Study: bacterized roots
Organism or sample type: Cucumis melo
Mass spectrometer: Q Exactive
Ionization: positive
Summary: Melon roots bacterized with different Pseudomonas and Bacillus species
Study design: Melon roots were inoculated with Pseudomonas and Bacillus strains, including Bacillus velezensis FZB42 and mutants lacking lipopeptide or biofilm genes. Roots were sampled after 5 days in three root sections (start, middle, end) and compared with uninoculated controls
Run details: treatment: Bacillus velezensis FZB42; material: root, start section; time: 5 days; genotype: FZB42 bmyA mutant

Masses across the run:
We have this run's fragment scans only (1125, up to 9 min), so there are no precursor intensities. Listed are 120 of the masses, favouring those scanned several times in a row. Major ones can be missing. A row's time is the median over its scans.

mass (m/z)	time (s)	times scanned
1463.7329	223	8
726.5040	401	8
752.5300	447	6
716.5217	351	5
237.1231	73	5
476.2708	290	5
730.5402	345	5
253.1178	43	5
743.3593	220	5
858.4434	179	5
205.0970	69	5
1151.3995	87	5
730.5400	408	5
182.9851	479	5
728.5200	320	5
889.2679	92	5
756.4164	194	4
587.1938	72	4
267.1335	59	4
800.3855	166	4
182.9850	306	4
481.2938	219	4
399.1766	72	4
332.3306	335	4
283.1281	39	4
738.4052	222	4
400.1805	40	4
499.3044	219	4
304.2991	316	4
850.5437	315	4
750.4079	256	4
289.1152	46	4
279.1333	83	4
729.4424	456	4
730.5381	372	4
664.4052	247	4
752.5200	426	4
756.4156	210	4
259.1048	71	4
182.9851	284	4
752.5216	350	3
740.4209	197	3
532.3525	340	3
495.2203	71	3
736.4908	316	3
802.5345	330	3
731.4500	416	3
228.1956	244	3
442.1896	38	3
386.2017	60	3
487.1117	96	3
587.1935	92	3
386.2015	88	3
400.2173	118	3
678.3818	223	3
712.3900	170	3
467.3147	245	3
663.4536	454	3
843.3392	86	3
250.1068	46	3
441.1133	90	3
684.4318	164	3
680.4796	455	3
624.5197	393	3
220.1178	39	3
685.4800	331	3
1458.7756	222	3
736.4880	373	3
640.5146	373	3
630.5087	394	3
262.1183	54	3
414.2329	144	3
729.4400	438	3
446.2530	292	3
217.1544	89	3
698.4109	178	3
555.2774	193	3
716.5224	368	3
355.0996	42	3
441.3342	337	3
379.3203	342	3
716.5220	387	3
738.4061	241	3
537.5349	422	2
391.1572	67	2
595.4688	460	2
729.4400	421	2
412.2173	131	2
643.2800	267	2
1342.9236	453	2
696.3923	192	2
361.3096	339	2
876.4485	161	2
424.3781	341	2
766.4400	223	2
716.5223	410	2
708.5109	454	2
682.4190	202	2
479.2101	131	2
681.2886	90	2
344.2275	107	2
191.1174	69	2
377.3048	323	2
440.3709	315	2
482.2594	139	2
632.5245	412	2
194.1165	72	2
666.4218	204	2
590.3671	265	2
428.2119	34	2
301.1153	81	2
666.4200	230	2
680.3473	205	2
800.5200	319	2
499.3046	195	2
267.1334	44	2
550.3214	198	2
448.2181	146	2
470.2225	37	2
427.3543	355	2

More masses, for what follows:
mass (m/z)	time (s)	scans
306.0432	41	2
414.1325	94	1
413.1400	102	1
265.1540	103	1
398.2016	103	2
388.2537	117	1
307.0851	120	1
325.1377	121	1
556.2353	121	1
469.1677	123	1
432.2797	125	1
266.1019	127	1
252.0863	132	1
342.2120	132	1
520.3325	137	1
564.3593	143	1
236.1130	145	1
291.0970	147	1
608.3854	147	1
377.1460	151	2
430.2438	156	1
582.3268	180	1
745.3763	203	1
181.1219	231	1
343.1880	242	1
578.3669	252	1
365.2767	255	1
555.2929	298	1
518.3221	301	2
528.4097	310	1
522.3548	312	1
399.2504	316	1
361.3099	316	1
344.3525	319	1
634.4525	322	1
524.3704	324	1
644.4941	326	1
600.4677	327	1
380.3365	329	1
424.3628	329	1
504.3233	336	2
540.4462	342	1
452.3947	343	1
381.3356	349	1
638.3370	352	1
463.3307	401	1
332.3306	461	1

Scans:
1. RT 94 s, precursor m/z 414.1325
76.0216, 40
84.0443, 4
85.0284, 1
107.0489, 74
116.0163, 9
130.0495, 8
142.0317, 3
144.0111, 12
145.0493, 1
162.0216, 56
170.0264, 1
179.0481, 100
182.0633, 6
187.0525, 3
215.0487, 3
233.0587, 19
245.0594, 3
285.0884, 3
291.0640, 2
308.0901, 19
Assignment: [M+H]+ of C17H23N3O7S; a weak lead is S-(4-Hydroxybenzyl)glutathione, NC(CCC(=O)NC(CSCc1ccc(O)cc1)C(=O)NCC(=O)O)C(=O)O or something close to it. (p = 0.65). Class: Carboxylic acids and derivatives.
Possible structures for C17H23N3O7S [M+H]+ (probability): S-(4-Hydroxybenzyl)glutathione, NC(CCC(=O)NC(CSCc1ccc(O)cc1)C(=O)NCC(=O)O)C(=O)O 17%; NC(CCC(=O)NC(CSCc1ccccc1O)C(=O)NCC(=O)O)C(=O)O 3%; something else 80%
Peaks: 76.0216: C2H6NS+; 107.0489: C7H7O+; 116.0163: C4H6NOS+; 130.0495: C5H8NO3+; 144.0111: C5H6NO2S+; 162.0216: C5H8NO3S+; 182.0633: C9H12NOS+; 308.0901: C10H18N3O6S+

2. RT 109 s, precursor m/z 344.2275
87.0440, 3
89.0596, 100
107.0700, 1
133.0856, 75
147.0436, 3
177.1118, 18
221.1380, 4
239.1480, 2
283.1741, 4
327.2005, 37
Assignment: heptaethylene glycol, OCCOCCOCCOCCOCCOCCOCCO; C14H30O8, [M+NH4]+. No standard was run. (p = 0.96). Class: Organooxygen compounds.
Possible structures for C14H30O8 [M+NH4]+ (probability): heptaethylene glycol, OCCOCCOCCOCCOCCOCCOCCO 96%; something else 4%
Peaks: 89.0596: C4H9O2+ from *CCOCCO; 133.0856: C6H13O3+ from *CCOCCOCCO; 177.1118: C8H17O4+ from *CCOCCOCCOCCO; 327.2005: C14H31O8+

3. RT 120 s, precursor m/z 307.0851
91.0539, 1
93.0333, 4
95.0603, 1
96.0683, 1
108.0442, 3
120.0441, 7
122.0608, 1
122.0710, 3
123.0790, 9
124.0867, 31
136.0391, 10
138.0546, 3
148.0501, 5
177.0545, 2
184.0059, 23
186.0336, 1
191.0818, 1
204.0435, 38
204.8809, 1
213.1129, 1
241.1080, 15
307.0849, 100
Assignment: [M+H]+ of C13H14N4O3S, probably Cc1cc(C)nc(NS(=O)(=O)c2ccc(NC=O)cc2)n1. (p = 0.73). Class: Benzene and substituted derivatives.
Possible structures for C13H14N4O3S [M+H]+ (probability): Cc1cc(C)nc(NS(=O)(=O)c2ccc(NC=O)cc2)n1 73%; something else 27%
Peaks: 93.0333: C6H5O+; 108.0442: C6H6NO+; 120.0441: C7H6NO+ from *c1ccc(NC=O)cc1; 122.0710: C6H8N3+ from *Nc1nc(C)cc(C)n1; 123.0790: C6H9N3+•; 124.0867: C6H10N3+ from *Nc1nc(C)cc(C)n1; 136.0391: C7H6NO2+; 138.0546: C7H8NO2+; 148.0501: C7H6N3O+; 177.0545: C10H9O3+; 184.0059: C7H6NO3S+ from *S(=O)(=O)c1ccc(NC=O)cc1; 204.0435: C6H10N3O3S+; 241.1080: C13H13N4O+; 307.0849: C13H15N4O3S+ (precursor)

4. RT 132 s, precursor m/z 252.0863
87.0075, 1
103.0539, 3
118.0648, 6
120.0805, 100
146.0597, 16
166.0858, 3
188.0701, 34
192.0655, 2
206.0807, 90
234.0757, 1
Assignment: [M+H]+ of C12H13NO5, probably n-carboxyacetyl-d-phenylalanine, O=C(O)CC(=O)NC(Cc1ccccc1)C(=O)O. (p = 0.75). Class: Carboxylic acids and derivatives.
Possible structures for C12H13NO5 [M+H]+ (probability): n-carboxyacetyl-d-phenylalanine, O=C(O)CC(=O)NC(Cc1ccccc1)C(=O)O 75%; something else 25%
Peaks: 118.0648: C8H8N+; 120.0805: C8H10N+ phenylalanine immonium; 146.0597: C9H8NO+; 188.0701: C11H10NO2+; 206.0807: C11H12NO3+

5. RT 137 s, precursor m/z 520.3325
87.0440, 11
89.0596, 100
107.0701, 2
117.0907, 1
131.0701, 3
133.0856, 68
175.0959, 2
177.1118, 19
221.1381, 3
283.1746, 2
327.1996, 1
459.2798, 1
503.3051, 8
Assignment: C22H46O12, seen as [M+NH4]+. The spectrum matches undecaethylene glycol, OCCOCCOCCOCCOCCOCCOCCOCCOCCOCCOCCO (MSI level 2). Belongs to Organooxygen compounds.
Peaks: 87.0440: C4H7O2+; 89.0596: C4H9O2+ from *CCOCCO; 131.0701: C6H11O3+; 133.0856: C6H13O3+ from *CCOCCOCCO; 175.0959: C8H15O4+; 177.1118: C8H17O4+ from *CCOCCOCCOCCO; 221.1381: C10H21O5+ from *CCOCCOCCOCCOCCO; 503.3051: C22H47O12+

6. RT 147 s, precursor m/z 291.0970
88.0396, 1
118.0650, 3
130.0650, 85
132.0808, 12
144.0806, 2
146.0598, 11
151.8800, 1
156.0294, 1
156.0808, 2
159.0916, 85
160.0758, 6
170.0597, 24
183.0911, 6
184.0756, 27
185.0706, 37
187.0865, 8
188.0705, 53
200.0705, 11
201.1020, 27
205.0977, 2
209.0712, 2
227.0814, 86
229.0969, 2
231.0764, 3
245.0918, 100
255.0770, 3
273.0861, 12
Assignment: [M+H]+ of C14H14N2O5; best candidate, uncertain: Malonyltryptophan, O=C(O)CC(=O)NC(Cc1c[nH]c2ccccc12)C(=O)O. (p = 0.68). Class: Carboxylic acids and derivatives.
Possible structures for C14H14N2O5 [M+H]+ (probability): Malonyltryptophan, O=C(O)CC(=O)NC(Cc1c[nH]c2ccccc12)C(=O)O 68%; something else 32%
Peaks: 130.0650: C9H8N+; 132.0808: C9H10N+; 146.0598: C9H8NO+; 159.0916: C10H11N2+; 160.0758: C10H10NO+; 170.0597: C11H8NO+; 183.0911: C12H11N2+; 184.0756: C12H10NO+; 185.0706: C11H9N2O+; 187.0865: C11H11N2O+; 188.0705: C11H10NO2+; 200.0705: C12H10NO2+; 201.1020: C12H13N2O+; 227.0814: C13H11N2O2+; 245.0918: C13H13N2O3+; 273.0861: C14H13N2O4+

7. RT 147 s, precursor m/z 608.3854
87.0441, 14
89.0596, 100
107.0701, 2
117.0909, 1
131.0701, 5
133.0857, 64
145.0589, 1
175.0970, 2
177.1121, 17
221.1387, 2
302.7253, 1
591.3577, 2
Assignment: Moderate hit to HO-PEG13-OH, OCCOCCOCCOCCOCCOCCOCCOCCOCCOCCOCCOCCOCCO; C26H54O14 as [M+NH4]+. The formula is firmer than the structure.
Peaks: 87.0441: C4H7O2+; 89.0596: C4H9O2+; 117.0909: C6H13O2+; 133.0857: C6H13O3+; 177.1121: C8H17O4+; 221.1387: C10H21O5+

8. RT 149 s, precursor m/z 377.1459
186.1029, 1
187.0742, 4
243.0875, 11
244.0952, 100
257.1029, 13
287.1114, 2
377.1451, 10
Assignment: [M+H]+ of C17H20N4O6, probably Riboflavin, Cc1cc2nc3c(=O)[nH]c(=O)nc-3n(CC(O)C(O)C(O)CO)c2cc1C. (p = 0.73). Class: Pteridines and derivatives. This scan alone may not settle the call.
Possible structures for C17H20N4O6 [M+H]+ (probability): Riboflavin, Cc1cc2nc3c(=O)[nH]c(=O)nc-3n(CC(O)C(O)C(O)CO)c2cc1C 73%; something else 27%
Peaks: 243.0875: C12H11N4O2+ from *n1c2nc(=O)[nH]c(=O)c-2nc2cc(C)c(C)cc21; 244.0952: C12H12N4O2+•; 257.1029: C13H13N4O2+ from *Cn1c2nc(=O)[nH]c(=O)c-2nc2cc(C)c(C)cc21; 377.1451: C17H21N4O6+ (precursor)

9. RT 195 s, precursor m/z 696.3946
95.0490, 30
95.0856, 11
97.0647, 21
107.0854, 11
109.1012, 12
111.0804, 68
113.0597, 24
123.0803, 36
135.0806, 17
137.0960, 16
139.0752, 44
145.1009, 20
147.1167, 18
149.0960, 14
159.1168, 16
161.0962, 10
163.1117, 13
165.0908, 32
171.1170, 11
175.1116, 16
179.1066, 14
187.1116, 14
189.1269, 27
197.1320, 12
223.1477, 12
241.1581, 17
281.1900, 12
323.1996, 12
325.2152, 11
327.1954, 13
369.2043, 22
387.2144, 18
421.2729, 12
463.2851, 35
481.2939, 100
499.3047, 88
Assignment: Formula C36H54O12, ion [M+NH4]+. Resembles arvenin III (CC(C)(O)C=CC(=O)C(C)(O)C1C(O)CC2(C)C3CC=C4C(CC(OC5OC(CO)C(O)C(O)C5O)C(=O)C4(C)C)C3(C)C(=O)CC12C) but not peak for peak; possibly an isomer. Class: Steroids and steroid derivatives.
Peaks: 95.0490: C6H7O+; 95.0856: C7H11+; 97.0647: C6H9O+; 107.0854: C8H11+; 109.1012: C8H13+; 111.0804: C7H11O+; 113.0597: C6H9O2+; 123.0803: C8H11O+; 135.0806: C9H11O+; 137.0960: C9H13O+; 139.0752: C8H11O2+; 145.1009: C11H13+; 147.1167: C11H15+; 149.0960: C10H13O+; 159.1168: C12H15+; 161.0962: C11H13O+; 171.1170: C13H15+; 175.1116: C12H15O+; 187.1116: C13H15O+; 189.1269: C13H17O+; 223.1477: C17H19+; 241.1581: C17H21O+; 369.2043: C23H29O4+; 387.2144: C23H31O5+; 499.3047: C30H43O6+

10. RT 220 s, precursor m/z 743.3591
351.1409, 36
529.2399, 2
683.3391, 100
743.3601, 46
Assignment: Likely Cucurbitacin B 2-O-beta-D-glucoside, CC(=O)OC(C)(C)C=CC(=O)C(C)(O)C1C(O)CC2(C)C3CC=C4C(CC(OC5OC(CO)C(O)C(O)C5O)C(=O)C4(C)C)C3(C)C(=O)CC12C or a close isomer (C38H56O13, [M+Na]+). (p = 0.87). Class: Steroids and steroid derivatives.
Possible structures for C38H56O13 [M+Na]+ (probability): Cucurbitacin B 2-O-beta-D-glucoside, CC(=O)OC(C)(C)C=CC(=O)C(C)(O)C1C(O)CC2(C)C3CC=C4C(CC(OC5OC(CO)C(O)C(O)C5O)C(=O)C4(C)C)C3(C)C(=O)CC12C 49%; CC(=O)OC(C)(C)C=CC(=O)C(C)(O)C1C(OC2OC(CO)C(O)C(O)C2O)CC2(C)C3CC=C4C(CC(O)C(=O)C4(C)C)C3(C)C(=O)CC12C 5%; CC(=O)OC(C)(C)C=CC(=O)C(C)(O)C1C(O)CC2(C)C3CC=C4C(CC5OC6OC(CO)C(O)C(O)C6OC5(O)C4(C)C)C3(C)C(=O)CC12C 5%; something else 41%
Peaks: 351.1409: C16H24NaO7+; 683.3391: C36H52NaO11+; 743.3601: C38H56NaO13+ (precursor)

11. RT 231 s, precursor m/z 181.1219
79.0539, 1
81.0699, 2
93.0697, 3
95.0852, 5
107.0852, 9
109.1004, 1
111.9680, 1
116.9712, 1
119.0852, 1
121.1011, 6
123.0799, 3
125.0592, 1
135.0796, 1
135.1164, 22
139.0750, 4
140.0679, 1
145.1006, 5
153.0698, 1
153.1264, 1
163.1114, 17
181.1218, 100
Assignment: [M+H]+, C11H16O2, CC1(C)CCCC2(C)OC(=O)C=C12, Dihydroactinidiolide [level 2]. Belongs to Organoheterocyclic compounds > Benzofurans.
Peaks: 81.0699: C6H9+; 93.0697: C7H9+; 95.0852: C7H11+; 107.0852: C8H11+; 109.1004: C8H13+; 119.0852: C9H11+; 121.1011: C9H13+; 123.0799: C8H11O+; 125.0592: C7H9O2+; 135.1164: C10H15+; 139.0750: C8H11O2+; 145.1006: C11H13+; 153.1264: C10H17O+; 163.1114: C11H15O+; 181.1218: C11H17O2+ (precursor)

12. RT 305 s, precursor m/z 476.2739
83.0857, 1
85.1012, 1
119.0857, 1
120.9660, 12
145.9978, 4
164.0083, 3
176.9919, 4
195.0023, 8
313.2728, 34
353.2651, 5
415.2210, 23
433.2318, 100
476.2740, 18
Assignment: C21H44NO7P, seen as [M+Na]+: LPE 16:0. Belongs to lysophosphatidylethanolamine.
Peaks: 85.1012: C6H13+; 145.9978: C2H6NNaO3P+; 164.0083: C2H8NNaO4P+; 176.9919: C3H7NaO5P+; 195.0023: C3H9NaO6P+; 313.2728: C19H37O3+; 353.2651: C19H38NaO4+; 415.2210: C19H37NaO6P+; 433.2318: C19H39NaO7P+; 476.2740: C21H44NNaO7P+ (precursor)

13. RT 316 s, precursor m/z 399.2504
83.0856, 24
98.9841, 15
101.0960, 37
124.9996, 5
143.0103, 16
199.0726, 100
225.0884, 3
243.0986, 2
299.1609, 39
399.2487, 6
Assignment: Putatively Tri(butoxyethyl)phosphate (C18H39O7P, [M+H]+): CCCCOCCOP(=O)(OCCOCCCC)OCCOCCCC. Belongs to Organic phosphoric acids and derivatives.
Peaks: 83.0856: C6H11+; 98.9841: H4O4P+; 101.0960: C6H13O+ from *CCOCCCC; 124.9996: C2H6O4P+; 143.0103: C2H8O5P+; 199.0726: C6H16O5P+; 225.0884: C8H18O5P+; 243.0986: C8H20O6P+; 299.1609: C12H28O6P+ from *OP(=O)(OCCOCCCC)OCCOCCCC; 399.2487: C18H40O7P+ (precursor)

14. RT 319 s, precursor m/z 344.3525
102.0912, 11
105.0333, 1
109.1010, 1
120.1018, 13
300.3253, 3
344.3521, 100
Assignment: [M]+ of C21H46NO2; a weak lead is hexadecyl-bis(2-hydroxyethyl)-methylazanium, CCCCCCCCCCCCCCCC[N+](C)(CCO)CCO or something close to it. (p = 0.67). Class: Organonitrogen compounds.
Peaks: 102.0912: C5H12NO+; 109.1010: C8H13+; 120.1018: C5H14NO2+; 300.3253: C19H42NO+; 344.3521: C21H46NO2+ (precursor)

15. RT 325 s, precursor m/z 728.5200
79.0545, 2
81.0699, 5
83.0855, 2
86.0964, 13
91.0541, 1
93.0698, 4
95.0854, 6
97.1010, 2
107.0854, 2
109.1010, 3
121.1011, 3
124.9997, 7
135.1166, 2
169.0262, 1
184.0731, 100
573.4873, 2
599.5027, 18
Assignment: Lipid: PC 32:3 (C40H74NO8P, [M+H]+).
Peaks: 81.0699: C6H9+; 86.0964: C5H12N+; 95.0854: C7H11+; 124.9997: C2H6O4P+; 184.0731: C5H15NO4P+; 599.5027: C39H67O4+

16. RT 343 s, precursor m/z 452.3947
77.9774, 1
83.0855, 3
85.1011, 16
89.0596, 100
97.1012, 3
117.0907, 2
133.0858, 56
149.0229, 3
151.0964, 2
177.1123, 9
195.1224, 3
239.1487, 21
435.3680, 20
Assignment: [M+NH4]+ of C24H50O6; a weak lead is CCCCCCCCCCCCCCOCCOCCOCCOCCOCCO or something close to it. (p = 0.55). Class: Organooxygen compounds.
Peaks: 85.1011: C6H13+; 239.1487: C10H23O6+; 435.3680: C24H51O6+

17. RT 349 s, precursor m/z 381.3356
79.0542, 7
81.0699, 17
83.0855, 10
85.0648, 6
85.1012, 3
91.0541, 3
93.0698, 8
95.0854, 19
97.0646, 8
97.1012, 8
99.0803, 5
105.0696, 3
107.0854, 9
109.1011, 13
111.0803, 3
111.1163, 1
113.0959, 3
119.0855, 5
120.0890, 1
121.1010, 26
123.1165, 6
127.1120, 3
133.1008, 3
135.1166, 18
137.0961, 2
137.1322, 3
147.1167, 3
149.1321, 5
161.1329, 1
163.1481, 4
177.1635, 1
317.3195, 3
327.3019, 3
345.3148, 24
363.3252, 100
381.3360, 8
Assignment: A weak lead: FA 24:1;O2, C24H46O4, [M+H-H2O]+. (p = 0.66).
Peaks: 79.0542: C6H7+; 81.0699: C6H9+; 83.0855: C6H11+; 85.0648: C5H9O+; 93.0698: C7H9+; 95.0854: C7H11+; 97.0646: C6H9O+; 97.1012: C7H13+; 99.0803: C6H11O+; 107.0854: C8H11+; 109.1011: C8H13+; 119.0855: C9H11+; 121.1010: C9H13+; 123.1165: C9H15+; 135.1166: C10H15+; 149.1321: C11H17+; 345.3148: C24H41O+; 363.3252: C24H43O2+; 381.3360: C24H45O3+ (precursor)

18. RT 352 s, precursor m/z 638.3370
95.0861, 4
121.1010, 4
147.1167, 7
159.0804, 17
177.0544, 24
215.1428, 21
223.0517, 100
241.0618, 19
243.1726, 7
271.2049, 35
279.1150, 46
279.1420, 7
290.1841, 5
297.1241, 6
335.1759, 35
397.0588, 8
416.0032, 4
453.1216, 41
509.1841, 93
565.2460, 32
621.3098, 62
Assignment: [M+NH4]+ of C33H50O7P2; best candidate, uncertain: CC(C)(C)c1ccc(OP2OCC3(CO2)COP(=O)(Oc2ccc(C(C)(C)C)cc2C(C)(C)C)OC3)c(C(C)(C)C)c1. (p = 0.53).
Possible structures for C33H50O7P2 [M+NH4]+ (probability): CC(C)(C)c1ccc(OP2OCC3(CO2)COP(=O)(Oc2ccc(C(C)(C)C)cc2C(C)(C)C)OC3)c(C(C)(C)C)c1 53%; something else 47%
Peaks: 121.1010: C9H13+; 147.1167: C11H15+; 159.0804: C11H11O+; 177.0544: C10H9O3+; 215.1428: C15H19O+; 223.0517: C11H12O3P+; 241.0618: C11H14O4P+; 271.2049: C19H27O+; 279.1150: C15H20O3P+; 297.1241: C15H22O4P+; 335.1759: C19H28O3P+; 397.0588: C17H19O7P2+; 453.1216: C21H27O7P2+; 509.1841: C25H35O7P2+; 565.2460: C29H43O7P2+; 621.3098: C33H51O7P2+

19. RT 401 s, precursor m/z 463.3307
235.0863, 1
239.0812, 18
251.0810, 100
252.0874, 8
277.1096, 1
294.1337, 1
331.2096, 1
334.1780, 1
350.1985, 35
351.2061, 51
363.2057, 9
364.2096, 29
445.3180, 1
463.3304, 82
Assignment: [M+H]+ of C30H42N2O2; a weak lead is 1,4-bis(octylamino)anthracene-9,10-dione, CCCCCCCCNc1ccc(NCCCCCCCC)c2c1C(=O)c1ccccc1C2=O or something close to it. (p = 0.53). Class: Anthracenes.
Possible structures for C30H42N2O2 [M+H]+ (probability): 1,4-bis(octylamino)anthracene-9,10-dione, CCCCCCCCNc1ccc(NCCCCCCCC)c2c1C(=O)c1ccccc1C2=O 26%; 1,4-bis(2-ethylhexylamino)anthracene-9,10-dione, CCCCC(CC)CNc1ccc(NCC(CC)CCCC)c2c1C(=O)c1ccccc1C2=O 26%; something else 48%
Peaks: 239.0812: C14H11N2O2+; 251.0810: C15H11N2O2+; 350.1985: C22H26N2O2+•; 351.2061: C22H27N2O2+; 363.2057: C23H27N2O2+; 463.3304: C30H43N2O2+ (precursor)

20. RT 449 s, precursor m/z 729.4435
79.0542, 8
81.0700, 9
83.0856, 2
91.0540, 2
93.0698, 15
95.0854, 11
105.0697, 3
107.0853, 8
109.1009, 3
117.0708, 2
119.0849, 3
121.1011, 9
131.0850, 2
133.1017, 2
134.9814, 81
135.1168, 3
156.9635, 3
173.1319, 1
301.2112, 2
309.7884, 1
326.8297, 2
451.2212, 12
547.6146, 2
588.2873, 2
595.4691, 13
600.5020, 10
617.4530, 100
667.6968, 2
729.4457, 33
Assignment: Likely CCC=CCC=CCC=CCCCCCCCC(=O)OCC(COP(=O)(O)OC)OC(=O)CCCCCCCC=CCC=CCC=CCC or a close isomer (C40H67O8P, [M+Na]+). This scan alone may not settle the call. (p = 0.79).
Possible structures for C40H67O8P [M+Na]+ (probability): CCC=CCC=CCC=CCCCCCCCC(=O)OCC(COP(=O)(O)OC)OC(=O)CCCCCCCC=CCC=CCC=CCC 37%; CCC=CCC=CCC=CCC=CCCCCCCC(=O)OC(COC(=O)CCCCCCCC=CCC=CCCC)COP(=O)(O)OC 5%; something else 58%
Peaks: 79.0542: C6H7+; 81.0700: C6H9+; 93.0698: C7H9+; 95.0854: C7H11+; 107.0853: C8H11+; 121.1011: C9H13+; 134.9814: CH5NaO4P+; 451.2212: C22H37NaO6P+; 729.4457: C40H67NaO8P+ (precursor)

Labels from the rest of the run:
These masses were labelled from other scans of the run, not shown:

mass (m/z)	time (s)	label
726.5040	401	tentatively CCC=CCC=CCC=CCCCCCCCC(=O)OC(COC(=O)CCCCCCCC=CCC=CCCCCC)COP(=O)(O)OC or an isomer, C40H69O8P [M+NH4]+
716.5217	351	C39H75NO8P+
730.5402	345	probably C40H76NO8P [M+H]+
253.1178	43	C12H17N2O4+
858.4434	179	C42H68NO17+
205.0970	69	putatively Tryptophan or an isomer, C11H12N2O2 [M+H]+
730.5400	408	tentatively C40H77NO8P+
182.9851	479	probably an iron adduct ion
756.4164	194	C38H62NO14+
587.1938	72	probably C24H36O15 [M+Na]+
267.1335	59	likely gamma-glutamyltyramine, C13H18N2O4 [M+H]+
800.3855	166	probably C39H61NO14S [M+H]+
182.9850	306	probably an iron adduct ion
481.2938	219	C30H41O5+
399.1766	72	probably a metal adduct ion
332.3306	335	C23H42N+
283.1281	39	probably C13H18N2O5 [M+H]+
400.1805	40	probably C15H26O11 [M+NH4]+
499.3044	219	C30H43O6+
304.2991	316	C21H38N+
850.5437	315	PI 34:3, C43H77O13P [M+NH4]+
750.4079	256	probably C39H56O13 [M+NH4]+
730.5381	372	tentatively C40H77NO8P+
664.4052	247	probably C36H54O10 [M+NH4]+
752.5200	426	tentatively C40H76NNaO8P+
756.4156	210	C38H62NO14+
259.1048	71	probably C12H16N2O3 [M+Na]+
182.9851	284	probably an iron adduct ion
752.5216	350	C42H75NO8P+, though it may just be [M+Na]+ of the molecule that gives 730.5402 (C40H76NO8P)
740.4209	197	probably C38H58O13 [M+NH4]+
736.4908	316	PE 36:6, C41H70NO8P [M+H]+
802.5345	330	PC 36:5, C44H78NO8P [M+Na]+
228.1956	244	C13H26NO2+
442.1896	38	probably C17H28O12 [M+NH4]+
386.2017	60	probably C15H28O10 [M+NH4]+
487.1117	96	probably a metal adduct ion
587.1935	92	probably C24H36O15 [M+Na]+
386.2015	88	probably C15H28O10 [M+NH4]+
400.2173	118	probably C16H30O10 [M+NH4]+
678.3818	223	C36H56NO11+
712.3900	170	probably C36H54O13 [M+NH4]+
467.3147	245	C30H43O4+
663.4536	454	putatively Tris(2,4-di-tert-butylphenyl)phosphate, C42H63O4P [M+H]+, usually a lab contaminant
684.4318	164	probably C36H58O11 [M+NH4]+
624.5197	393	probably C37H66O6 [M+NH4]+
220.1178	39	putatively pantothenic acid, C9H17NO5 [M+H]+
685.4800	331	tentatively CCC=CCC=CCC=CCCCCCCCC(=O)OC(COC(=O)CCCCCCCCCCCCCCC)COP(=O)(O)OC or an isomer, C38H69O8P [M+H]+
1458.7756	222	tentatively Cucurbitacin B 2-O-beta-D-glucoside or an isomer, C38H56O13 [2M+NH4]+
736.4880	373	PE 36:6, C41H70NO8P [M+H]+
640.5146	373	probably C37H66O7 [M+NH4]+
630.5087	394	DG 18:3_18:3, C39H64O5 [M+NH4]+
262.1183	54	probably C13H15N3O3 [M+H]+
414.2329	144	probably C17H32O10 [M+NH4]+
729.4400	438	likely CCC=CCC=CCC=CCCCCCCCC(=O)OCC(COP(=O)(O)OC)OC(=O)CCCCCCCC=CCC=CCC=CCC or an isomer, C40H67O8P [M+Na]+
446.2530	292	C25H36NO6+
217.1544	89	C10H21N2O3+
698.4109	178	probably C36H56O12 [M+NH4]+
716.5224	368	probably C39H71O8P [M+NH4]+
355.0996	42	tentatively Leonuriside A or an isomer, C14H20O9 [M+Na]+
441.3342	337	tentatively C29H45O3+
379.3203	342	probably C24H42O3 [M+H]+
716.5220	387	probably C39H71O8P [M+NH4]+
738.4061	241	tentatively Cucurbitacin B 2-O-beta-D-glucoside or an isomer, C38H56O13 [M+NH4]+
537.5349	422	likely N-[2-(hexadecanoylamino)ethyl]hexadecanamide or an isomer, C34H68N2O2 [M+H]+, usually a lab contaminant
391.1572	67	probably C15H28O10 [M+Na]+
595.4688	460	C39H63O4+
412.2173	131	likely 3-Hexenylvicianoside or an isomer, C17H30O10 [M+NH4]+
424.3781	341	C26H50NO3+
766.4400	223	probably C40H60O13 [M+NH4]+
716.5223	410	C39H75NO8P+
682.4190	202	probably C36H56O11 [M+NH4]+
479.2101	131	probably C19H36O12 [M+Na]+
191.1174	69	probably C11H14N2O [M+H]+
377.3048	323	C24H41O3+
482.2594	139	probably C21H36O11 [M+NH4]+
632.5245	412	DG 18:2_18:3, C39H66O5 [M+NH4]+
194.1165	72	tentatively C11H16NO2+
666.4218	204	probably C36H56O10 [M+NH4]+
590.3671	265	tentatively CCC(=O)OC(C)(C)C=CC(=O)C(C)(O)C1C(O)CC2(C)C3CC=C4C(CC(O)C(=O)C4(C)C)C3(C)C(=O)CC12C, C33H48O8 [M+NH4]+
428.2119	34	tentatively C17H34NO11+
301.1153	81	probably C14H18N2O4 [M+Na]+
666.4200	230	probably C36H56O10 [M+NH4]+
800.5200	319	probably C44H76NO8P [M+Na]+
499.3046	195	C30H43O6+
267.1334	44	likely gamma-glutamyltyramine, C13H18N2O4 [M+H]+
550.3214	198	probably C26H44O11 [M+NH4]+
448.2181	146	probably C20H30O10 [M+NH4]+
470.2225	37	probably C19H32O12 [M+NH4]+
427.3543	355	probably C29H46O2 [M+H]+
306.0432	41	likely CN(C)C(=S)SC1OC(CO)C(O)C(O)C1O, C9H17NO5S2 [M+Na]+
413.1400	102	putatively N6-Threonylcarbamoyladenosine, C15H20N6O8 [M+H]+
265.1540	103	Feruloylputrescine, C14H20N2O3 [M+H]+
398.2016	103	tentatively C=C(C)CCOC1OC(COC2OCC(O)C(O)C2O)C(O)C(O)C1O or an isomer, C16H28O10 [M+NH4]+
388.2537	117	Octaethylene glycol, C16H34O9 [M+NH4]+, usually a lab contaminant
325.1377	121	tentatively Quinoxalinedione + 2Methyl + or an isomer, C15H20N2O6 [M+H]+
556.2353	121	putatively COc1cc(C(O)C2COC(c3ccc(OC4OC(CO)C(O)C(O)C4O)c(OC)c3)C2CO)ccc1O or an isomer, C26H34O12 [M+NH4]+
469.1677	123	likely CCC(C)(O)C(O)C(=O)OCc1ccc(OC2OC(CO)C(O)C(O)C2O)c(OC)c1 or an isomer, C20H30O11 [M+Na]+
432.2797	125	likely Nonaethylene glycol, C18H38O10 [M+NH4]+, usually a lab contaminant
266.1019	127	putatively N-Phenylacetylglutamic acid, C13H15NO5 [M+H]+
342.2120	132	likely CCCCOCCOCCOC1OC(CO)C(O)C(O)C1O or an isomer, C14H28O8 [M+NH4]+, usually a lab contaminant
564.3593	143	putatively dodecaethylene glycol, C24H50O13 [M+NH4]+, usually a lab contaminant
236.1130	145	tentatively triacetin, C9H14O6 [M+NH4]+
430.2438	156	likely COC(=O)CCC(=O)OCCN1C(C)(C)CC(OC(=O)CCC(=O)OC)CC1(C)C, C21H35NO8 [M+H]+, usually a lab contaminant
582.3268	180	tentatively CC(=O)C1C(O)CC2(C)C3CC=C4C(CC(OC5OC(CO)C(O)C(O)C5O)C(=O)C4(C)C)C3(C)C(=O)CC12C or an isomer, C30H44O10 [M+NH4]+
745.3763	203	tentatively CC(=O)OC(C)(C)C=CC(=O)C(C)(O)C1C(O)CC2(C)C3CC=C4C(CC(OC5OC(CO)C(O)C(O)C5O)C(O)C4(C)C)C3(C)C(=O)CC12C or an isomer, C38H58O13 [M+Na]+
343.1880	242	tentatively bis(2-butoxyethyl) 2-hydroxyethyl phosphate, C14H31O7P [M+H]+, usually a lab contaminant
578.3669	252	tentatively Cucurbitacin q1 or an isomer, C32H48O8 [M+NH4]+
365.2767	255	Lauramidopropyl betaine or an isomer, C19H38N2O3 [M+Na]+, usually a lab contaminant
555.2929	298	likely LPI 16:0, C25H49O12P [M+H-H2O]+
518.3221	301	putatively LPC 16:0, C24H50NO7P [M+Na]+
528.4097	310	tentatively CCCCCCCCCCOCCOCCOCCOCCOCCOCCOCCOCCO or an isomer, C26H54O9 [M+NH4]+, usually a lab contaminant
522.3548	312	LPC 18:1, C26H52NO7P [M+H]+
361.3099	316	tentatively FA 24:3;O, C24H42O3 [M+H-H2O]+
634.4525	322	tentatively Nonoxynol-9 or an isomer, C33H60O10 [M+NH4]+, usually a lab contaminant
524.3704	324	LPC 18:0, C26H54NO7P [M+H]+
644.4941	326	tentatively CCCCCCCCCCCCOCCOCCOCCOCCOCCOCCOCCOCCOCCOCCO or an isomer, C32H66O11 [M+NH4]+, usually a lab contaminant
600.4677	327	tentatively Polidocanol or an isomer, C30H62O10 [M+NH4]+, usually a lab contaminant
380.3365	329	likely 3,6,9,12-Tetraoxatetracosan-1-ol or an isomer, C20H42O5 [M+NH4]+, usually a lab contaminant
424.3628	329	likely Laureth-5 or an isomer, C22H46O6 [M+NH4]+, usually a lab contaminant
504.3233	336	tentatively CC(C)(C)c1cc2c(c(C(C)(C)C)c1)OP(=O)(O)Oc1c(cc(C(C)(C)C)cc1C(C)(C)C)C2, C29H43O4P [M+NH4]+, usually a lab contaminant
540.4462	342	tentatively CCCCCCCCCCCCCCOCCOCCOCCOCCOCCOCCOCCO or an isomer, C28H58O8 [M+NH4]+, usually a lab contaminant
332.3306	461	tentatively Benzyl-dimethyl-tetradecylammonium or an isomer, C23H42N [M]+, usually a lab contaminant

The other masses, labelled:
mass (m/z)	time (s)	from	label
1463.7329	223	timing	probably [2M+Na]+ of the molecule that gives 743.3593 (likely Cucurbitacin B 2-O-beta-D-glucoside or an isomer)
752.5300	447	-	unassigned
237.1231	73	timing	probably [M+H]+ of the molecule that gives 259.1048 (C12H16N2O3)
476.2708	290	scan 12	putatively LPE 16:0, C21H44NO7P [M+Na]+
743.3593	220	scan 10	likely Cucurbitacin B 2-O-beta-D-glucoside or an isomer, C38H56O13 [M+Na]+
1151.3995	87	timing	probably [2M+Na]+ of the molecule that gives 587.1935 (C24H36O15)
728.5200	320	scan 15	PC 32:3, C40H74NO8P [M+H]+
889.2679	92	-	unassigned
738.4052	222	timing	probably [M+NH4]+ of the molecule that gives 743.3593 (likely Cucurbitacin B 2-O-beta-D-glucoside or an isomer)
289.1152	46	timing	probably [M+Na]+ of the molecule that gives 267.1334 (likely gamma-glutamyltyramine)
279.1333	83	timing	probably [M+H]+ of the molecule that gives 301.1153 (C14H18N2O4)
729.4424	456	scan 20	likely CCC=CCC=CCC=CCCCCCCCC(=O)OCC(COP(=O)(O)OC)OC(=O)CCCCCCCC=CCC=CCC=CCC or an isomer, C40H67O8P [M+Na]+
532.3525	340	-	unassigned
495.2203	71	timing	probably [2M+Na]+ of the molecule that gives 259.1048 (C12H16N2O3)
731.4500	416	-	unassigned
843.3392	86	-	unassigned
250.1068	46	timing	probably [M+H-NH3]+ of the molecule that gives 267.1334 (likely gamma-glutamyltyramine)
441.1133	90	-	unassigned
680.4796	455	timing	probably [M+NH4]+ of the molecule that gives 663.4536 (putatively Tris(2,4-di-tert-butylphenyl)phosphate), usually a lab contaminant
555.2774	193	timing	probably [M+Na]+ of the molecule that gives 550.3214 (C26H44O11)
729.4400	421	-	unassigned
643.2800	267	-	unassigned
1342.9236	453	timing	probably [2M+NH4]+ of the molecule that gives 663.4536 (putatively Tris(2,4-di-tert-butylphenyl)phosphate), usually a lab contaminant
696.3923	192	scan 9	tentatively arvenin III or an isomer, C36H54O12 [M+NH4]+
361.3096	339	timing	probably [M+H-H2O]+ of the molecule that gives 379.3203 (C24H42O3)
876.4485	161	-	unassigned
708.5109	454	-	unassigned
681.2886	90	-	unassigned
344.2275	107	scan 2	heptaethylene glycol, C14H30O8 [M+NH4]+, usually a lab contaminant
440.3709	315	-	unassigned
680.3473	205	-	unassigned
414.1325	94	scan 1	tentatively S-(4-Hydroxybenzyl)glutathione or an isomer, C17H23N3O7S [M+H]+
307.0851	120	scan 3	likely Cc1cc(C)nc(NS(=O)(=O)c2ccc(NC=O)cc2)n1, C13H14N4O3S [M+H]+
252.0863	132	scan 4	likely n-carboxyacetyl-d-phenylalanine, C12H13NO5 [M+H]+
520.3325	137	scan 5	putatively undecaethylene glycol, C22H46O12 [M+NH4]+, usually a lab contaminant
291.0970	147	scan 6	tentatively Malonyltryptophan, C14H14N2O5 [M+H]+
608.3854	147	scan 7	tentatively HO-PEG13-OH or an isomer, C26H54O14 [M+NH4]+, usually a lab contaminant
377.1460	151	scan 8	likely Riboflavin, C17H20N4O6 [M+H]+
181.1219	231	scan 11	putatively Dihydroactinidiolide, C11H16O2 [M+H]+
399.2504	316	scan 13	putatively Tri(butoxyethyl)phosphate, C18H39O7P [M+H]+, usually a lab contaminant
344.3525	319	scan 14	tentatively hexadecyl-bis(2-hydroxyethyl)-methylazanium or an isomer, C21H46NO2 [M]+, usually a lab contaminant
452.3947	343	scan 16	tentatively CCCCCCCCCCCCCCOCCOCCOCCOCCOCCO or an isomer, C24H50O6 [M+NH4]+, usually a lab contaminant
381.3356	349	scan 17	tentatively FA 24:1;O2, C24H46O4 [M+H-H2O]+
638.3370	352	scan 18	tentatively CC(C)(C)c1ccc(OP2OCC3(CO2)COP(=O)(Oc2ccc(C(C)(C)C)cc2C(C)(C)C)OC3)c(C(C)(C)C)c1, C33H50O7P2 [M+NH4]+, usually a lab contaminant
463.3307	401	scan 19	tentatively 1,4-bis(octylamino)anthracene-9,10-dione or an isomer, C30H42N2O2 [M+H]+, usually a lab contaminant

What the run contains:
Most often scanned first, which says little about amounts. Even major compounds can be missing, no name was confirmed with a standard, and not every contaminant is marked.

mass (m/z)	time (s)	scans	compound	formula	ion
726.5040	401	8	tentatively CCC=CCC=CCC=CCCCCCCCC(=O)OC(COC(=O)CCCCCCCC=CCC=CCCCCC)COP(=O)(O)OC or an isomer	C40H69O8P	[M+NH4]+
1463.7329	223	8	likely Cucurbitacin B 2-O-beta-D-glucoside or an isomer	C38H56O13	probably [2M+Na]+
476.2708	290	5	putatively LPE 16:0	C21H44NO7P	[M+Na]+
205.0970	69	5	putatively Tryptophan or an isomer	C11H12N2O2	[M+H]+
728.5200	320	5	PC 32:3	C40H74NO8P	[M+H]+
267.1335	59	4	likely gamma-glutamyltyramine	C13H18N2O4	[M+H]+
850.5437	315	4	PI 34:3	C43H77O13P	[M+NH4]+
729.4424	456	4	likely CCC=CCC=CCC=CCCCCCCCC(=O)OCC(COP(=O)(O)OC)OC(=O)CCCCCCCC=CCC=CCC=CCC or an isomer	C40H67O8P	[M+Na]+
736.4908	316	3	PE 36:6	C41H70NO8P	[M+H]+
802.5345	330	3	PC 36:5	C44H78NO8P	[M+Na]+
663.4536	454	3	putatively Tris(2,4-di-tert-butylphenyl)phosphate, usually a lab contaminant	C42H63O4P	[M+H]+
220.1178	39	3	putatively pantothenic acid	C9H17NO5	[M+H]+
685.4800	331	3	tentatively CCC=CCC=CCC=CCCCCCCCC(=O)OC(COC(=O)CCCCCCCCCCCCCCC)COP(=O)(O)OC or an isomer	C38H69O8P	[M+H]+
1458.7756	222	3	tentatively Cucurbitacin B 2-O-beta-D-glucoside or an isomer	C38H56O13	[2M+NH4]+
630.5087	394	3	DG 18:3_18:3	C39H64O5	[M+NH4]+
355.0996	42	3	tentatively Leonuriside A or an isomer	C14H20O9	[M+Na]+
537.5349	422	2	likely N-[2-(hexadecanoylamino)ethyl]hexadecanamide or an isomer, usually a lab contaminant	C34H68N2O2	[M+H]+
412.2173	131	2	likely 3-Hexenylvicianoside or an isomer	C17H30O10	[M+NH4]+
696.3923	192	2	tentatively arvenin III or an isomer	C36H54O12	[M+NH4]+
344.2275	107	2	heptaethylene glycol, usually a lab contaminant	C14H30O8	[M+NH4]+
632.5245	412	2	DG 18:2_18:3	C39H66O5	[M+NH4]+
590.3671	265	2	tentatively CCC(=O)OC(C)(C)C=CC(=O)C(C)(O)C1C(O)CC2(C)C3CC=C4C(CC(O)C(=O)C4(C)C)C3(C)C(=O)CC12C	C33H48O8	[M+NH4]+
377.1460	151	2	likely Riboflavin	C17H20N4O6	[M+H]+
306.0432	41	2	likely CN(C)C(=S)SC1OC(CO)C(O)C(O)C1O	C9H17NO5S2	[M+Na]+
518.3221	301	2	putatively LPC 16:0	C24H50NO7P	[M+Na]+
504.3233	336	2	tentatively CC(C)(C)c1cc2c(c(C(C)(C)C)c1)OP(=O)(O)Oc1c(cc(C(C)(C)C)cc1C(C)(C)C)C2, usually a lab contaminant	C29H43O4P	[M+NH4]+
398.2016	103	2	tentatively C=C(C)CCOC1OC(COC2OCC(O)C(O)C2O)C(O)C(O)C1O or an isomer	C16H28O10	[M+NH4]+
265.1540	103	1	Feruloylputrescine	C14H20N2O3	[M+H]+
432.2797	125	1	likely Nonaethylene glycol, usually a lab contaminant	C18H38O10	[M+NH4]+
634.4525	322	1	tentatively Nonoxynol-9 or an isomer, usually a lab contaminant	C33H60O10	[M+NH4]+
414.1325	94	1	tentatively S-(4-Hydroxybenzyl)glutathione or an isomer	C17H23N3O7S	[M+H]+
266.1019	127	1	putatively N-Phenylacetylglutamic acid	C13H15NO5	[M+H]+
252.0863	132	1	likely n-carboxyacetyl-d-phenylalanine	C12H13NO5	[M+H]+
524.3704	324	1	LPC 18:0	C26H54NO7P	[M+H]+
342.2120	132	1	likely CCCCOCCOCCOC1OC(CO)C(O)C(O)C1O or an isomer, usually a lab contaminant	C14H28O8	[M+NH4]+
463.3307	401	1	tentatively 1,4-bis(octylamino)anthracene-9,10-dione or an isomer, usually a lab contaminant	C30H42N2O2	[M+H]+
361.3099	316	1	tentatively FA 24:3;O	C24H42O3	[M+H-H2O]+
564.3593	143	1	putatively dodecaethylene glycol, usually a lab contaminant	C24H50O13	[M+NH4]+
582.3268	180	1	tentatively CC(=O)C1C(O)CC2(C)C3CC=C4C(CC(OC5OC(CO)C(O)C(O)C5O)C(=O)C4(C)C)C3(C)C(=O)CC12C or an isomer	C30H44O10	[M+NH4]+
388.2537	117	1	Octaethylene glycol, usually a lab contaminant	C16H34O9	[M+NH4]+
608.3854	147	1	tentatively HO-PEG13-OH or an isomer, usually a lab contaminant	C26H54O14	[M+NH4]+
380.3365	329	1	likely 3,6,9,12-Tetraoxatetracosan-1-ol or an isomer, usually a lab contaminant	C20H42O5	[M+NH4]+
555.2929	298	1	likely LPI 16:0	C25H49O12P	[M+H-H2O]+
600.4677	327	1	tentatively Polidocanol or an isomer, usually a lab contaminant	C30H62O10	[M+NH4]+
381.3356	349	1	tentatively FA 24:1;O2	C24H46O4	[M+H-H2O]+
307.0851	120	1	likely Cc1cc(C)nc(NS(=O)(=O)c2ccc(NC=O)cc2)n1	C13H14N4O3S	[M+H]+
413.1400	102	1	putatively N6-Threonylcarbamoyladenosine	C15H20N6O8	[M+H]+
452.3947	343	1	tentatively CCCCCCCCCCCCCCOCCOCCOCCOCCOCCO or an isomer, usually a lab contaminant	C24H50O6	[M+NH4]+
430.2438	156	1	likely COC(=O)CCC(=O)OCCN1C(C)(C)CC(OC(=O)CCC(=O)OC)CC1(C)C, usually a lab contaminant	C21H35NO8	[M+H]+
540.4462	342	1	tentatively CCCCCCCCCCCCCCOCCOCCOCCOCCOCCOCCOCCO or an isomer, usually a lab contaminant	C28H58O8	[M+NH4]+
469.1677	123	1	likely CCC(C)(O)C(O)C(=O)OCc1ccc(OC2OC(CO)C(O)C(O)C2O)c(OC)c1 or an isomer	C20H30O11	[M+Na]+
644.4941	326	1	tentatively CCCCCCCCCCCCOCCOCCOCCOCCOCCOCCOCCOCCOCCOCCO or an isomer, usually a lab contaminant	C32H66O11	[M+NH4]+
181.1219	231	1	putatively Dihydroactinidiolide	C11H16O2	[M+H]+
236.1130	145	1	tentatively triacetin	C9H14O6	[M+NH4]+
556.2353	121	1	putatively COc1cc(C(O)C2COC(c3ccc(OC4OC(CO)C(O)C(O)C4O)c(OC)c3)C2CO)ccc1O or an isomer	C26H34O12	[M+NH4]+
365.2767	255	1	Lauramidopropyl betaine or an isomer, usually a lab contaminant	C19H38N2O3	[M+Na]+
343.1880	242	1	tentatively bis(2-butoxyethyl) 2-hydroxyethyl phosphate, usually a lab contaminant	C14H31O7P	[M+H]+
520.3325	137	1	putatively undecaethylene glycol, usually a lab contaminant	C22H46O12	[M+NH4]+
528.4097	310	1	tentatively CCCCCCCCCCOCCOCCOCCOCCOCCOCCOCCOCCO or an isomer, usually a lab contaminant	C26H54O9	[M+NH4]+
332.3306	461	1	tentatively Benzyl-dimethyl-tetradecylammonium or an isomer, usually a lab contaminant	C23H42N	[M]+
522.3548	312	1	LPC 18:1	C26H52NO7P	[M+H]+
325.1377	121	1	tentatively Quinoxalinedione + 2Methyl + or an isomer	C15H20N2O6	[M+H]+
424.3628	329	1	likely Laureth-5 or an isomer, usually a lab contaminant	C22H46O6	[M+NH4]+
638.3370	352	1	tentatively CC(C)(C)c1ccc(OP2OCC3(CO2)COP(=O)(Oc2ccc(C(C)(C)C)cc2C(C)(C)C)OC3)c(C(C)(C)C)c1, usually a lab contaminant	C33H50O7P2	[M+NH4]+
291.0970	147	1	tentatively Malonyltryptophan	C14H14N2O5	[M+H]+
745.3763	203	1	tentatively CC(=O)OC(C)(C)C=CC(=O)C(C)(O)C1C(O)CC2(C)C3CC=C4C(CC(OC5OC(CO)C(O)C(O)C5O)C(O)C4(C)C)C3(C)C(=O)CC12C or an isomer	C38H58O13	[M+Na]+
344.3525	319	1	tentatively hexadecyl-bis(2-hydroxyethyl)-methylazanium or an isomer, usually a lab contaminant	C21H46NO2	[M]+
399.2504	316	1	putatively Tri(butoxyethyl)phosphate, usually a lab contaminant	C18H39O7P	[M+H]+
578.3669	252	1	tentatively Cucurbitacin q1 or an isomer	C32H48O8	[M+NH4]+